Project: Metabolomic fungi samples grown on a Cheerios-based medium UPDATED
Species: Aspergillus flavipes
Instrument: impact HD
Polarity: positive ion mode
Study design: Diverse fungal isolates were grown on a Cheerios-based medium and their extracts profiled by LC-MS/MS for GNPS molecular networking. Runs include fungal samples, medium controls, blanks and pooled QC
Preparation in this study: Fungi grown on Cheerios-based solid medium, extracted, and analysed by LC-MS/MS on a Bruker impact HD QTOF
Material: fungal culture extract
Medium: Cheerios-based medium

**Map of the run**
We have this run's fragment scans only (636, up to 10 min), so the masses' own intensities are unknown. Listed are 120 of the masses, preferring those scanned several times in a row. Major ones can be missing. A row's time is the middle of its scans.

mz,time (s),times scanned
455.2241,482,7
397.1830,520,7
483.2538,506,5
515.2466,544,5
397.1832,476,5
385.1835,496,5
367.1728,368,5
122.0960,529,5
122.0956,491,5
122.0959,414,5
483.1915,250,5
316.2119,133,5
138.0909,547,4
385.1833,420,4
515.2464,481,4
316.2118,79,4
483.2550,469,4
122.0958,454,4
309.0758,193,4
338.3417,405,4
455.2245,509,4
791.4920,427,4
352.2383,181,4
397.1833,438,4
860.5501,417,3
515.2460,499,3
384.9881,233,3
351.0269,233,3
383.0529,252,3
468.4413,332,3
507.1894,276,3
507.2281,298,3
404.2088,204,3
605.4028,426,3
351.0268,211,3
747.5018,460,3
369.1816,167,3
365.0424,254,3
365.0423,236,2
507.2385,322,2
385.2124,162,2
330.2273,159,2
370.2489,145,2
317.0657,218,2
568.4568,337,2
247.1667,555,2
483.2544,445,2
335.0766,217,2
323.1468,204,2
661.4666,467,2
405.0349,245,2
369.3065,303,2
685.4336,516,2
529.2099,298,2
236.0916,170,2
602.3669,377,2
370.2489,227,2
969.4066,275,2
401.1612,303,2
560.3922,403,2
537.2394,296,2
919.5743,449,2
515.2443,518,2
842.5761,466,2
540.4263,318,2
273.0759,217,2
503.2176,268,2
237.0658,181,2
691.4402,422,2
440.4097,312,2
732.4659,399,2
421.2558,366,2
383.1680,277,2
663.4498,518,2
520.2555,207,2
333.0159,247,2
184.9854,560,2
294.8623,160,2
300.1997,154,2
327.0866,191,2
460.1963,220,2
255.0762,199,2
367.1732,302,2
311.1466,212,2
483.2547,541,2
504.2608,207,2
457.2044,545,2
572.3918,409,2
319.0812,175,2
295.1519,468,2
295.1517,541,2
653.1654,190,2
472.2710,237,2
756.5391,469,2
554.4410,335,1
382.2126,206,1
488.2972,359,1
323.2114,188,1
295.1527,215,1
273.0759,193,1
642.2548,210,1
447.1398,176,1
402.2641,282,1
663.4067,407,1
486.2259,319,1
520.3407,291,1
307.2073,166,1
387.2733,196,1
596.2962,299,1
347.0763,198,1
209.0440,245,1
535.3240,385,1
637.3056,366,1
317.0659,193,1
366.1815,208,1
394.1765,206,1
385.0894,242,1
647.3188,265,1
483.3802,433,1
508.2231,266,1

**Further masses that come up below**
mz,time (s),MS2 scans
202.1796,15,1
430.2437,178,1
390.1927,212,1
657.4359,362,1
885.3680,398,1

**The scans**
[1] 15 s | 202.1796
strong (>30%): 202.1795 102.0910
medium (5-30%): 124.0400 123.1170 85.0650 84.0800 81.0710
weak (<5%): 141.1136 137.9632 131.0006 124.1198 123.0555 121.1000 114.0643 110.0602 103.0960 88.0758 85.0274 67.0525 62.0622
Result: Neutral formula C11H23NO2 ([M+H]+); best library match 4-Hydroxy-1-(2-hydroxyethyl)-2,2,6,6-tetramethylpiperidine, SMILES CC1(C)CC(O)CC(C)(C)N1CCO.
Peak formulas, by exact mass: 84.0800 C5H10N+ tetrahydropyridinium (piperidine type) | 85.0650 C5H9O+ | 88.0758 C4H10NO+ | 102.0910 C5H12NO+ | 123.1170 C9H15+ | 202.1795 precursor

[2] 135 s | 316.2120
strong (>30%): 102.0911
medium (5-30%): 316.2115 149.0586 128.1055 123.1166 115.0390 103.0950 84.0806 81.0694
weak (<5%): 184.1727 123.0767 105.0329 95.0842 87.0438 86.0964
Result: C16H30NO5+; most likely C16H29NO5 as [M+H]+. No structure assigned. Class: Fatty Acyls.
Structure candidates for C16H29NO5 [M+H]+, most likely first: COC(=O)CCC(=O)OCCN1C(C)(C)CC(O)CC1(C)C: 0.11 | CC1(C)CC(OC(=O)CCCC(=O)O)CC(C)(C)N1CCO (in silico): 0.03 | COC(=O)CCC(=O)OC1CC(C)(C)N(CCO)C(C)(C)C1 (in silico): 0.03 | none of these: 0.83
Peak formulas, by exact mass: 81.0694 C6H9+ | 84.0806 C5H10N+ | 102.0911 C5H12NO+ | 115.0390 C5H7O3+ | 123.1166 C9H15+ | 149.0586 C9H9O2+ | 316.2115 precursor

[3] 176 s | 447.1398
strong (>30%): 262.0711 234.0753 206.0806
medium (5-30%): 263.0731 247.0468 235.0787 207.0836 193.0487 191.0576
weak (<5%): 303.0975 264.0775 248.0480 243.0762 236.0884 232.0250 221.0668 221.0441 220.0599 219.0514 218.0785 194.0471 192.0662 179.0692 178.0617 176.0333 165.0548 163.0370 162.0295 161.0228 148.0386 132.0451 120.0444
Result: Putatively Trichodermamide C (C21H22N2O9, [M+H]+): COc1ccc2cc(N(C)C(=O)C3=NOC4C(O)C=CC(O)C4(O)C3)c(=O)oc2c1OC.
Peak formulas, by exact mass: 120.0444 C7H6NO+ | 148.0386 C8H6NO2+ | 165.0548 C9H9O3+ | 176.0333 C9H6NO3+ | 179.0692 C10H11O3+ | 193.0487 C10H9O4+ | 206.0806 C11H12NO3+ | 220.0599 C11H10NO4+ | 234.0753 C12H12NO4+ (*N(C)c1cc2ccc(OC)c(OC)c2oc1=O) | 243.0762 C13H11N2O3+ | 247.0468 C12H9NO5+• | 262.0711 C13H12NO5+ (*C(=O)N(C)c1cc2ccc(OC)c(OC)c2oc1=O) | 303.0975 C15H15N2O5+

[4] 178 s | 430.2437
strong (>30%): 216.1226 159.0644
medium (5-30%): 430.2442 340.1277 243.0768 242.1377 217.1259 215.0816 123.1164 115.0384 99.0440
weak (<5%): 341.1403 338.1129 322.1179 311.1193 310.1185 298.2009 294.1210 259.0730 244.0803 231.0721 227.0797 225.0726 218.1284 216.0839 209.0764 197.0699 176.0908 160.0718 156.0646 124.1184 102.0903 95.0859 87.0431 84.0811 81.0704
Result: Likely COC(=O)CCC(=O)OCCN1C(C)(C)CC(OC(=O)CCC(=O)OC)CC1(C)C (C21H35NO8, [M+H]+). Class: Carboxylic acids and derivatives.
Structure candidates for C21H35NO8 [M+H]+, most likely first: COC(=O)CCC(=O)OCCN1C(C)(C)CC(OC(=O)CCC(=O)OC)CC1(C)C: 0.77 | none of these: 0.23
Peak formulas, by exact mass: 99.0440 C5H7O2+ | 102.0903 C5H12NO+ | 115.0384 C5H7O3+ (*C(=O)CCC(=O)OC) | 123.1164 C9H15+ | 159.0644 C7H11O4+ (*CCOC(=O)CCC(=O)OC) | 176.0908 C7H14NO4+ | 216.1226 C10H18NO4+ | 242.1377 C12H20NO4+ | 430.2442 precursor

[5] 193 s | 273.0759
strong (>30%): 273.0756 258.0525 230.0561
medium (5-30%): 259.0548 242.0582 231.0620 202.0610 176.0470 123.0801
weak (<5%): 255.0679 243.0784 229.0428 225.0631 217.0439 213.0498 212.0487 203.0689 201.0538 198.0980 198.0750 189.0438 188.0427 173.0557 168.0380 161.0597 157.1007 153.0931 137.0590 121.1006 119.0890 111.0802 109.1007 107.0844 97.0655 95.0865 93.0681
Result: Tentatively Griseoxanthone C, COc1cc(O)c2c(=O)c3c(C)cc(O)cc3oc2c1 or a related isomer (C15H12O5, [M+H]+).
Structure candidates for C15H12O5 [M+H]+, most likely first: Griseoxanthone C, COc1cc(O)c2c(=O)c3c(C)cc(O)cc3oc2c1: 0.20 | Rubrofusarin, COc1cc(O)c2c(O)c3c(=O)cc(C)oc3cc2c1: 0.04 | none of these: 0.76
Peak formulas, by exact mass: 230.0561 C13H10O4+• | 258.0525 C14H10O5+• | 273.0756 precursor

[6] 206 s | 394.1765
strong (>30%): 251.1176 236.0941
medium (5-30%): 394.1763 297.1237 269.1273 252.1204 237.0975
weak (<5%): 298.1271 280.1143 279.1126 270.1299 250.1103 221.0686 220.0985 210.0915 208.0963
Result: Tentatively Fumindoline B, COc1ccc2c(c1)[nH]c1c(C=C(C)C)nc(C(=O)N3CCCC3C(=O)O)cc12 (C22H23N3O4, [M+H]+).
Structure candidates for C22H23N3O4 [M+H]+, most likely first: Fumindoline B, COc1ccc2c(c1)[nH]c1c(C=C(C)C)nc(C(=O)N3CCCC3C(=O)O)cc12: 0.64 | none of these: 0.36
Peak formulas, by exact mass: 236.0941 C15H12N2O+• | 251.1176 C16H15N2O+ | 269.1273 C16H17N2O2+ | 394.1763 precursor

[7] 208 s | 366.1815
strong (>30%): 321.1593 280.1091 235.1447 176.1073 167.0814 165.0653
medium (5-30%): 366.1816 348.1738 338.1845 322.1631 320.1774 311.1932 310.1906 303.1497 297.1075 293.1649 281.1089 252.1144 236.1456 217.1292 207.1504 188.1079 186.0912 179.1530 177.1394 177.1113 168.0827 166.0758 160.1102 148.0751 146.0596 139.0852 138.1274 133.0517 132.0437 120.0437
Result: Putatively Brevianamide A (C21H23N3O3, [M+H]+): CC1(C)C2CC34CCCN3C(=O)C2(CC12Nc1ccccc1C2=O)NC4=O. Compound class: Azaspirodecane derivatives.
Peak formulas, by exact mass: 120.0437 C7H6NO+ | 132.0437 C8H6NO+ | 138.1274 C9H16N+ | 146.0596 C9H8NO+ | 165.0653 C8H9N2O2+ | 167.0814 C8H11N2O2+ | 176.1073 C11H14NO+ | 179.1530 C11H19N2+ | 280.1091 C18H16O3+• | 310.1906 C19H24N3O+ (loss of C2O2) | 321.1593 C20H21N2O2+ (loss of CH3NO) | 366.1816 precursor

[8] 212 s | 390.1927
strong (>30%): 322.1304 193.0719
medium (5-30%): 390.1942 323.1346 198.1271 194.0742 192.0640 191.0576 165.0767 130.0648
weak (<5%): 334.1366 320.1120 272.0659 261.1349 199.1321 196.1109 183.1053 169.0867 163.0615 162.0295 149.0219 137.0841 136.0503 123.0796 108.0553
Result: Level 2: Roquefortine C | C22H23N5O2 | [M+H]+ | C=CC(C)(C)C12CC3C(O)=NC(=Cc4cnc[nH]4)C(=O)N3C1Nc1ccccc12. (Organoheterocyclic compounds / Indoles and derivatives).
Peak formulas, by exact mass: 108.0553 C5H6N3+ | 130.0648 C9H8N+ | 162.0295 C7H4N3O2+ | 163.0615 C7H7N4O+ | 165.0767 C7H9N4O+ | 192.0640 C8H8N4O2+• | 193.0719 C8H9N4O2+ | 198.1271 C14H16N+ | 261.1349 C13H17N4O2+ | 390.1942 precursor

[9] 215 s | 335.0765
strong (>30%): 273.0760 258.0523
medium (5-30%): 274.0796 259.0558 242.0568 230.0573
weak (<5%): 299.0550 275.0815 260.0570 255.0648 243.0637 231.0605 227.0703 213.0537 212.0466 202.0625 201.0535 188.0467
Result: Tentatively COc1cc(O)cc(C(=O)O)c1Oc1cc(C)cc(O)c1C(=O)O or a related isomer (C16H14O8, [M+H]+). Class: Benzene and substituted derivatives.
Structure candidates for C16H14O8 [M+H]+, most likely first: COc1cc(O)cc(C(=O)O)c1Oc1cc(C)cc(O)c1C(=O)O: 0.24 | Barceloneic acid B, COc1cc(O)c(Oc2cc(C)cc(O)c2C(=O)O)c(C(=O)O)c1: 0.10 | none of these: 0.66
Peak formulas, by exact mass: 230.0573 C13H10O4+• | 243.0637 C14H11O4+ (loss of C2H4O4) | 258.0523 C14H10O5+• | 273.0760 C15H13O5+ (loss of CH2O3)

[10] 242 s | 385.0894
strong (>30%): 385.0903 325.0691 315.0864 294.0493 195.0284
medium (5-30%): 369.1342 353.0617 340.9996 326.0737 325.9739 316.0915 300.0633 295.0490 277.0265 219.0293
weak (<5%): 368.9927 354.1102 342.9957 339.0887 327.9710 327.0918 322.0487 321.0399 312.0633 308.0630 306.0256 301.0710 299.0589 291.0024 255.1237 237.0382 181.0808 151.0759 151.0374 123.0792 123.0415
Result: Tentatively methyl asterrate, COC(=O)c1cc(O)cc(OC)c1Oc1cc(C)cc(O)c1C(=O)OC (C18H18O8, [M+Na]+).
Structure candidates for C18H18O8 [M+Na]+, most likely first: methyl asterrate, COC(=O)c1cc(O)cc(OC)c1Oc1cc(C)cc(O)c1C(=O)OC: 0.63 | none of these: 0.37
Peak formulas, by exact mass: 123.0792 C8H11O+ | 195.0284 C9H7O5+ | 219.0293 C11H7O5+ | 237.0382 C11H9O6+ | 294.0493 C15H11NaO5+• | 301.0710 C16H13O6+ (loss of C2H5NaO2) | 315.0864 C17H15O6+ (loss of CH3NaO2) | 325.0691 C18H13O6+ | 353.0617 C17H14NaO7+ (loss of CH4O) | 385.0903 precursor

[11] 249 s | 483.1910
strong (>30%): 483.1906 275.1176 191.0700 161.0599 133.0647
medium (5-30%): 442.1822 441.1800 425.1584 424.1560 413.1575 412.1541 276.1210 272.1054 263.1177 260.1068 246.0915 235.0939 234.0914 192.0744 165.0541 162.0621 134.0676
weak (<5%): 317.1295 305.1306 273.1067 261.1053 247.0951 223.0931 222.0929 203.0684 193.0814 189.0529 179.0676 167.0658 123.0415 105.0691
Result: C29H27N2O5+; most likely C29H26N2O5 as [M+H]+. No structure assigned.
Peak formulas, by exact mass: 133.0647 C9H9O+ | 161.0599 C10H9O2+ | 165.0541 C9H9O3+ | 191.0700 C11H11O3+ | 234.0914 C16H12NO+ | 246.0915 C17H12NO+ | 260.1068 C18H14NO+ | 263.1177 C17H15N2O+ | 275.1176 C18H15N2O+ | 412.1541 C26H22NO4+ (loss of C3H5NO) | 441.1800 C27H25N2O4+ (loss of C2H2O) | 483.1906 precursor

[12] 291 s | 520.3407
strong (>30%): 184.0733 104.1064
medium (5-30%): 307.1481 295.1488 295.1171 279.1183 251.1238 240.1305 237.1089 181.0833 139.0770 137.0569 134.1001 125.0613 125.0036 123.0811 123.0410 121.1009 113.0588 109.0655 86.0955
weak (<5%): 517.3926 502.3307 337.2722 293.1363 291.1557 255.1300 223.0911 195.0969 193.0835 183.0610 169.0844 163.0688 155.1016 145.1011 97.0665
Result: Fragments are those of a lysophosphatidylcholine. Mass fits LPC 18:2, C26H50NO7P, as [M+H]+.
Peak formulas, by exact mass: 86.0955 C5H12N+ | 104.1064 C5H14NO+ | 109.0655 C7H9O+ | 113.0588 C6H9O2+ | 121.1009 C9H13+ | 123.0811 C8H11O+ | 145.1011 C11H13+ | 184.0733 C5H15NO4P+

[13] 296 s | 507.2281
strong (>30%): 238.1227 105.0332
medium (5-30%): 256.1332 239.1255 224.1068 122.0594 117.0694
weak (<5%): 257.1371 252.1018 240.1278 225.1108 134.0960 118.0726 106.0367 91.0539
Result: Asperphenamate, C32H30N2O4, [M+H]+, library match (level 2). SMILES O=C(NC(COC(=O)C(Cc1ccccc1)NC(=O)c1ccccc1)Cc1ccccc1)c1ccccc1.
Peak formulas, by exact mass: 105.0332 C7H5O+ benzoyl | 117.0694 C9H9+ | 122.0594 C7H8NO+ (*NC(=O)c1ccccc1) | 134.0960 C9H12N+ | 224.1068 C15H14NO+ (*C(Cc1ccccc1)NC(=O)c1ccccc1) | 238.1227 C16H16NO+ (*CC(Cc1ccccc1)NC(=O)c1ccccc1) | 252.1018 C16H14NO2+ | 256.1332 C16H18NO2+

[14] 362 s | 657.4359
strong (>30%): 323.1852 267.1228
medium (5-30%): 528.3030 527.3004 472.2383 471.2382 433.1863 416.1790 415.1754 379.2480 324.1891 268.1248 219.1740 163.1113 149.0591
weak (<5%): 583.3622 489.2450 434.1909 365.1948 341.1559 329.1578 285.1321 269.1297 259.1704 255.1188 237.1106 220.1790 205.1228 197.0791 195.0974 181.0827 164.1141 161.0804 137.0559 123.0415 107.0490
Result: Tentatively CC(C)(C)c1cc(CCC(=O)OCC(CO)(CO)COC(=O)CCc2cc(C(C)(C)C)c(O)c(C(C)(C)C)c2)cc(C(C)(C)C)c1O (C39H60O8, [M+H]+).
Structure candidates for C39H60O8 [M+H]+, most likely first: CC(C)(C)c1cc(CCC(=O)OCC(CO)(CO)COC(=O)CCc2cc(C(C)(C)C)c(O)c(C(C)(C)C)c2)cc(C(C)(C)C)c1O: 0.65 | CC(C)(C)c1cc(CCC(=O)OCC(C)(COC(=O)CCc2cc(C(C)(C)C)c(O)c(C(C)(C)C)c2)C(O)O)cc(C(C)(C)C)c1O: 0.07 | none of these: 0.28
Peak formulas, by exact mass: 149.0591 C9H9O2+ | 161.0804 C7H13O4+ | 163.1113 C11H15O+ | 219.1740 C15H23O+ | 267.1228 C14H19O5+ | 323.1852 C18H27O5+ | 379.2480 C22H35O5+ | 415.1754 C23H27O7+ | 527.3004 C31H43O7+

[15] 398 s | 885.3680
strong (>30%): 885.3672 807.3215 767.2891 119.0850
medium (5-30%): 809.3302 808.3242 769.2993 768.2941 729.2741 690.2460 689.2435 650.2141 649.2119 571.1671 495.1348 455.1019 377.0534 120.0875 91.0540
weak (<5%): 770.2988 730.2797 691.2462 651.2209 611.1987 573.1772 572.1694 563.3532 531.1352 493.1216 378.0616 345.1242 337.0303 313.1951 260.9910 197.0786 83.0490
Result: Tentatively CC(C)(c1ccccc1)c1ccc(OP2(=O)OCC3(CO2)COP(=O)(Oc2ccc(C(C)(C)c4ccccc4)cc2C(C)(C)c2ccccc2)OC3)c(C(C)(C)c2ccccc2)c1 (C53H58O8P2, [M+H]+).
Structure candidates for C53H58O8P2 [M+H]+, most likely first: CC(C)(c1ccccc1)c1ccc(OP2(=O)OCC3(CO2)COP(=O)(Oc2ccc(C(C)(C)c4ccccc4)cc2C(C)(C)c2ccccc2)OC3)c(C(C)(C)c2ccccc2)c1: 0.55 | none of these: 0.45
Peak formulas, by exact mass: 91.0540 C7H7+ | 119.0850 C9H11+ | 377.0534 C14H19O8P2+ | 455.1019 C20H25O8P2+ | 495.1348 C30H24O5P+ | 571.1671 C36H28O5P+ | 573.1772 C29H35O8P2+ | 689.2435 C45H38O5P+ | 729.2741 C41H47O8P2+ | 807.3215 C47H53O8P2+ (loss of C6H6) | 885.3672 precursor

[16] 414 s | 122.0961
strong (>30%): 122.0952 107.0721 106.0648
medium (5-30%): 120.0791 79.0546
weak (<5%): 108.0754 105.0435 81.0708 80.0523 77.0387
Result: C8H12N+; most likely C8H11N as [M+H]+. No structure assigned.
Structure candidates for C8H11N [M+H]+, most likely first: 2,4,6-Trimethylpyridine, Cc1cc(C)nc(C)c1: 0.21 | 3,5-Xylidine, Cc1cc(C)cc(N)c1: 0.04 | 2,3-Xylidine, Cc1cccc(N)c1C: 0.03 | 2,4-Dimethylaniline, Cc1ccc(N)c(C)c1: 0.03 | none of these: 0.69
Peak formulas, by exact mass: 77.0387 C6H5+ (loss of C2H7N) | 79.0546 C6H7+ (loss of C2H5N) | 106.0648 C7H8N+ (loss of CH4) | 107.0721 C7H9N+• | 122.0952 precursor

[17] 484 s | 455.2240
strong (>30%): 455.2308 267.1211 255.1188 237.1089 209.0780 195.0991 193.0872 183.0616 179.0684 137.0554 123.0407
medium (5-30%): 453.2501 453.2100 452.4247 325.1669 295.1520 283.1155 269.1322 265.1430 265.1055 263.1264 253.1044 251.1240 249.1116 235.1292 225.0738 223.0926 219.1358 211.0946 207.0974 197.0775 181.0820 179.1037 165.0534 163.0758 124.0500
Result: C21H36NaO9+; most likely C21H36O9 as [M+Na]+. No structure assigned.
Peak formulas, by exact mass: 163.0758 C10H11O2+ | 165.0534 C9H9O3+ | 179.0684 C8H12NaO3+ | 179.1037 C9H16NaO2+ | 183.0616 C7H12NaO4+ | 195.0991 C9H16NaO3+ | 197.0775 C8H14NaO4+ | 209.0780 C9H14NaO4+ | 211.0946 C9H16NaO4+ | 219.1358 C12H20NaO2+ | 223.0926 C10H16NaO4+ | 225.0738 C9H14NaO5+ | 235.1292 C12H20NaO3+ | 237.1089 C11H18NaO4+ | 249.1116 C14H17O4+ | 251.1240 C12H20NaO4+ | 253.1044 C11H18NaO5+ | 255.1188 C11H20NaO5+ | 265.1430 C15H21O4+ | 267.1211 C14H19O5+ | 283.1155 C12H20NaO6+

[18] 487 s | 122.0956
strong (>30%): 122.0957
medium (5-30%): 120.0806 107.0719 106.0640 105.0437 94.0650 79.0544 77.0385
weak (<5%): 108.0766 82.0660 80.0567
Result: C8H12N+; most likely C8H11N as [M+H]+. No structure assigned.
Structure candidates for C8H11N [M+H]+, most likely first: 2,4,6-Trimethylpyridine, Cc1cc(C)nc(C)c1: 0.21 | 3,5-Xylidine, Cc1cc(C)cc(N)c1: 0.04 | 2,3-Xylidine, Cc1cccc(N)c1C: 0.03 | 2,4-Dimethylaniline, Cc1ccc(N)c(C)c1: 0.03 | none of these: 0.69
Peak formulas, by exact mass: 77.0385 C6H5+ (loss of C2H7N) | 79.0544 C6H7+ (loss of C2H5N) | 94.0650 C6H8N+ (loss of C2H4) | 106.0640 C7H8N+ (loss of CH4) | 107.0719 C7H9N+• | 122.0957 precursor

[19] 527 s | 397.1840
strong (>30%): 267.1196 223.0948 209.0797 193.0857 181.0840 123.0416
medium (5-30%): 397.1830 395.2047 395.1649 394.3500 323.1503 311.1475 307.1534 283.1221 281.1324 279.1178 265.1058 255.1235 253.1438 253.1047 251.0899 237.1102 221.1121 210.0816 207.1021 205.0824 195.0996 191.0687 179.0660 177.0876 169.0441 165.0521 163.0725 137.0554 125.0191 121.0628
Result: C18H30NaO8+; most likely C18H30O8 as [M+Na]+. No structure assigned. A better scan would help confirm this.
Peak formulas, by exact mass: 121.0628 C6H10NaO+ | 163.0725 C8H12NaO2+ | 165.0521 C7H10NaO3+ | 177.0876 C9H14NaO2+ | 181.0840 C8H14NaO3+ | 193.0857 C11H13O3+ | 195.0996 C9H16NaO3+ | 205.0824 C10H14NaO3+ | 209.0797 C11H13O4+ | 237.1102 C11H18NaO4+ | 253.1047 C11H18NaO5+ | 253.1438 C14H21O4+ | 267.1196 C12H20NaO5+ | 307.1534 C17H23O5+ | 311.1475 C16H23O6+ | 397.1830 precursor

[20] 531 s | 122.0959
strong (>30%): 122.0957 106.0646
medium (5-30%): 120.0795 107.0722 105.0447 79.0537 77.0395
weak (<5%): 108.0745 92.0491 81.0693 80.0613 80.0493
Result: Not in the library, but it fragments like 3,5-Dimethylpyridine (Cc1cncc(C)c1) offset by +14.0157 = +CH2. 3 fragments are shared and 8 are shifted. Ion C8H12N+, neutral C8H11N. Probably one more CH2 (methylated form or homolog); the site is not known. The link is tentative.
Peak formulas, by exact mass: 79.0537 C6H7+ (loss of C2H5N) | 80.0493 C5H6N+ (loss of C3H6) | 81.0693 C6H9+ (loss of C2H3N) | 92.0491 C6H6N+ (loss of C2H6) | 106.0646 C7H8N+ (loss of CH4) | 107.0722 C7H9N+• | 122.0957 precursor

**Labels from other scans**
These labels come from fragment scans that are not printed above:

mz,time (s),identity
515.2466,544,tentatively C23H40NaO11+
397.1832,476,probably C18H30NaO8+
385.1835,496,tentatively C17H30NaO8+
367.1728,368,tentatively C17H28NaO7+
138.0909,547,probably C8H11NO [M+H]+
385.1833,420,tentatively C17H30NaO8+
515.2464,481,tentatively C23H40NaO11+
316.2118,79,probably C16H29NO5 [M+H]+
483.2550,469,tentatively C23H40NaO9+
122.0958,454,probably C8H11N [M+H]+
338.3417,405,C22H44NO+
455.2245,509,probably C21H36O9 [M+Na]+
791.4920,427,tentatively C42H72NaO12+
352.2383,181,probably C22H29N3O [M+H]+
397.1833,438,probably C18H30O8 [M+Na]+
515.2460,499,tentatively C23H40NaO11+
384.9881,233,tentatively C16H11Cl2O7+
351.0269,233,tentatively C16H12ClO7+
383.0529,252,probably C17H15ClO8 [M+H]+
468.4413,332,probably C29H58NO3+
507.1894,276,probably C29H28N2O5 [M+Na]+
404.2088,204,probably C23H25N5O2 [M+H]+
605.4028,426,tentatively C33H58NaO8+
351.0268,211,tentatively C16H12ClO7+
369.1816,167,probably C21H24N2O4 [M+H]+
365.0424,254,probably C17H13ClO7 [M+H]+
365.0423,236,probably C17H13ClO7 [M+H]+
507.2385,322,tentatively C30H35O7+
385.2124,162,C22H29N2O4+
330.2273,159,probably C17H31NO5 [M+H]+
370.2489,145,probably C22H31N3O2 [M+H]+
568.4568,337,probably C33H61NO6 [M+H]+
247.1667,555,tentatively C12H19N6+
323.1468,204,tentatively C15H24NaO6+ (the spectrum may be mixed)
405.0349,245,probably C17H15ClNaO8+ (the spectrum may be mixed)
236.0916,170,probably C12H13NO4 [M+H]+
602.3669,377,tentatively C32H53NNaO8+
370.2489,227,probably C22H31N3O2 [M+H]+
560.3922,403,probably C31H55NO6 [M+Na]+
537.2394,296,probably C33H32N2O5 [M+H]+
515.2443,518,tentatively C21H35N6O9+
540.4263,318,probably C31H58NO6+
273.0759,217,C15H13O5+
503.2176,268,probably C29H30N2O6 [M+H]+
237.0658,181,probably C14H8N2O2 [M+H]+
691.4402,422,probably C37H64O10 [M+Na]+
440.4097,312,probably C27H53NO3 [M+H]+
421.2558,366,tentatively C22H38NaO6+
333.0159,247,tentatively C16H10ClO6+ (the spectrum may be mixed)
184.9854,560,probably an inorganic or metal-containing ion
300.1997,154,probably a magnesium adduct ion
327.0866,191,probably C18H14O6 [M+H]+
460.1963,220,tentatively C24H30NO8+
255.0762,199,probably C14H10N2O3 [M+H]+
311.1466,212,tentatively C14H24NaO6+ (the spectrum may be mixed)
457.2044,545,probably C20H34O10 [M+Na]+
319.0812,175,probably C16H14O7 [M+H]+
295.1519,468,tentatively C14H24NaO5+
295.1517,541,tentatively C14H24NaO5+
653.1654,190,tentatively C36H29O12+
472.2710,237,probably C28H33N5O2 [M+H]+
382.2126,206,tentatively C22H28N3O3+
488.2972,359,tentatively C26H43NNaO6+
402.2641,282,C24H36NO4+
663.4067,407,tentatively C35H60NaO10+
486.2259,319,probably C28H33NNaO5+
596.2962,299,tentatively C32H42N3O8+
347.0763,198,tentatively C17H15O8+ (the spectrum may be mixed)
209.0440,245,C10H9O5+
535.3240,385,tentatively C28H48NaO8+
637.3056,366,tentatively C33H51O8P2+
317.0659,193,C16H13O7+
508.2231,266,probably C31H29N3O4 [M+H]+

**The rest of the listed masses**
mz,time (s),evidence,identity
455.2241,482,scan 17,probably C21H36O9 [M+Na]+
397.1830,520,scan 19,probably C18H30O8 [M+Na]+
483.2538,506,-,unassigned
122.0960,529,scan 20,C8H12N+
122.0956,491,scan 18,probably C8H11N [M+H]+
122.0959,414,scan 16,probably C8H11N [M+H]+
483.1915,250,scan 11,probably C29H26N2O5 [M+H]+
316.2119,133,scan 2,probably C16H29NO5 [M+H]+
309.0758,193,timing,probably [M+H-H2O]+ of the molecule that gives 327.0866 (C18H14O6)
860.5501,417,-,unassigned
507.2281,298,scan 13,"putatively Asperphenamate, C32H30N2O4 [M+H]+"
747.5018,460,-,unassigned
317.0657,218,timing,probably [M+H-H2O]+ of the molecule that gives 335.0766 (tentatively COc1cc(O)cc(C(=O)O)c1Oc1cc(C)cc(O)c1C(=O)O or an isomer)
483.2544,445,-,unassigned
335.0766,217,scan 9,"tentatively COc1cc(O)cc(C(=O)O)c1Oc1cc(C)cc(O)c1C(=O)O or an isomer, C16H14O8 [M+H]+"
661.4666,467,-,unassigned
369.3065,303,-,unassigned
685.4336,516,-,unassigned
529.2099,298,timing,probably [M+Na]+ of the molecule that gives 507.2281 (putatively Asperphenamate)
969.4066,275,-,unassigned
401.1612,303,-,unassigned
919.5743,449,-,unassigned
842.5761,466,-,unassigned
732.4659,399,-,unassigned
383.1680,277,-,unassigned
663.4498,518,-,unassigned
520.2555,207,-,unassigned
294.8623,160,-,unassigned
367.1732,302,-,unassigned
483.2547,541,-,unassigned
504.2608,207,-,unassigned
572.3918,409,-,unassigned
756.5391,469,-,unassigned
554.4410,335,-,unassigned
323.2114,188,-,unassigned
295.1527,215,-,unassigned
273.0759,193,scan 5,"tentatively Griseoxanthone C or an isomer, C15H12O5 [M+H]+"
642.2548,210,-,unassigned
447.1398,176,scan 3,"putatively Trichodermamide C, C21H22N2O9 [M+H]+"
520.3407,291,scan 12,"LPC 18:2, C26H50NO7P [M+H]+"
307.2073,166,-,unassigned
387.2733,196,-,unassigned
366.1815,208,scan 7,"putatively Brevianamide A, C21H23N3O3 [M+H]+"
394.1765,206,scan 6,"tentatively Fumindoline B, C22H23N3O4 [M+H]+"
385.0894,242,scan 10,"tentatively methyl asterrate, C18H18O8 [M+Na]+"
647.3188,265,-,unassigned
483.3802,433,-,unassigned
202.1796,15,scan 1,"putatively 4-Hydroxy-1-(2-hydroxyethyl)-2,2,6,6-tetramethylpiperidine, C11H23NO2 [M+H]+, usually a lab contaminant"
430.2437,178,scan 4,"likely COC(=O)CCC(=O)OCCN1C(C)(C)CC(OC(=O)CCC(=O)OC)CC1(C)C, C21H35NO8 [M+H]+, usually a lab contaminant"
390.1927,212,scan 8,"putatively Roquefortine C, C22H23N5O2 [M+H]+"
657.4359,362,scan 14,"tentatively CC(C)(C)c1cc(CCC(=O)OCC(CO)(CO)COC(=O)CCc2cc(C(C)(C)C)c(O)c(C(C)(C)C)c2)cc(C(C)(C)C)c1O, C39H60O8 [M+H]+, usually a lab contaminant"
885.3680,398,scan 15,"tentatively CC(C)(c1ccccc1)c1ccc(OP2(=O)OCC3(CO2)COP(=O)(Oc2ccc(C(C)(C)c4ccccc4)cc2C(C)(C)c2ccccc2)OC3)c(C(C)(C)c2ccccc2)c1, C53H58O8P2 [M+H]+, usually a lab contaminant"

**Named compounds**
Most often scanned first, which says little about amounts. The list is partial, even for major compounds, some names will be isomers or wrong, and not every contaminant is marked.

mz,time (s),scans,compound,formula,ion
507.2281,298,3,putatively Asperphenamate,C32H30N2O4,[M+H]+
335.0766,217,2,tentatively COc1cc(O)cc(C(=O)O)c1Oc1cc(C)cc(O)c1C(=O)O or an isomer,C16H14O8,[M+H]+
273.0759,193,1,tentatively Griseoxanthone C or an isomer,C15H12O5,[M+H]+
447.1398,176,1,putatively Trichodermamide C,C21H22N2O9,[M+H]+
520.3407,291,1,LPC 18:2,C26H50NO7P,[M+H]+
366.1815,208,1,putatively Brevianamide A,C21H23N3O3,[M+H]+
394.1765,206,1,tentatively Fumindoline B,C22H23N3O4,[M+H]+
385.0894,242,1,tentatively methyl asterrate,C18H18O8,[M+Na]+
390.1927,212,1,putatively Roquefortine C,C22H23N5O2,[M+H]+
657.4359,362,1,"tentatively CC(C)(C)c1cc(CCC(=O)OCC(CO)(CO)COC(=O)CCc2cc(C(C)(C)C)c(O)c(C(C)(C)C)c2)cc(C(C)(C)C)c1O, usually a lab contaminant",C39H60O8,[M+H]+
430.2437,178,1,"likely COC(=O)CCC(=O)OCCN1C(C)(C)CC(OC(=O)CCC(=O)OC)CC1(C)C, usually a lab contaminant",C21H35NO8,[M+H]+
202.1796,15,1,"putatively 4-Hydroxy-1-(2-hydroxyethyl)-2,2,6,6-tetramethylpiperidine, usually a lab contaminant",C11H23NO2,[M+H]+
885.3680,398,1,"tentatively CC(C)(c1ccccc1)c1ccc(OP2(=O)OCC3(CO2)COP(=O)(Oc2ccc(C(C)(C)c4ccccc4)cc2C(C)(C)c2ccccc2)OC3)c(C(C)(C)c2ccccc2)c1, usually a lab contaminant",C53H58O8P2,[M+H]+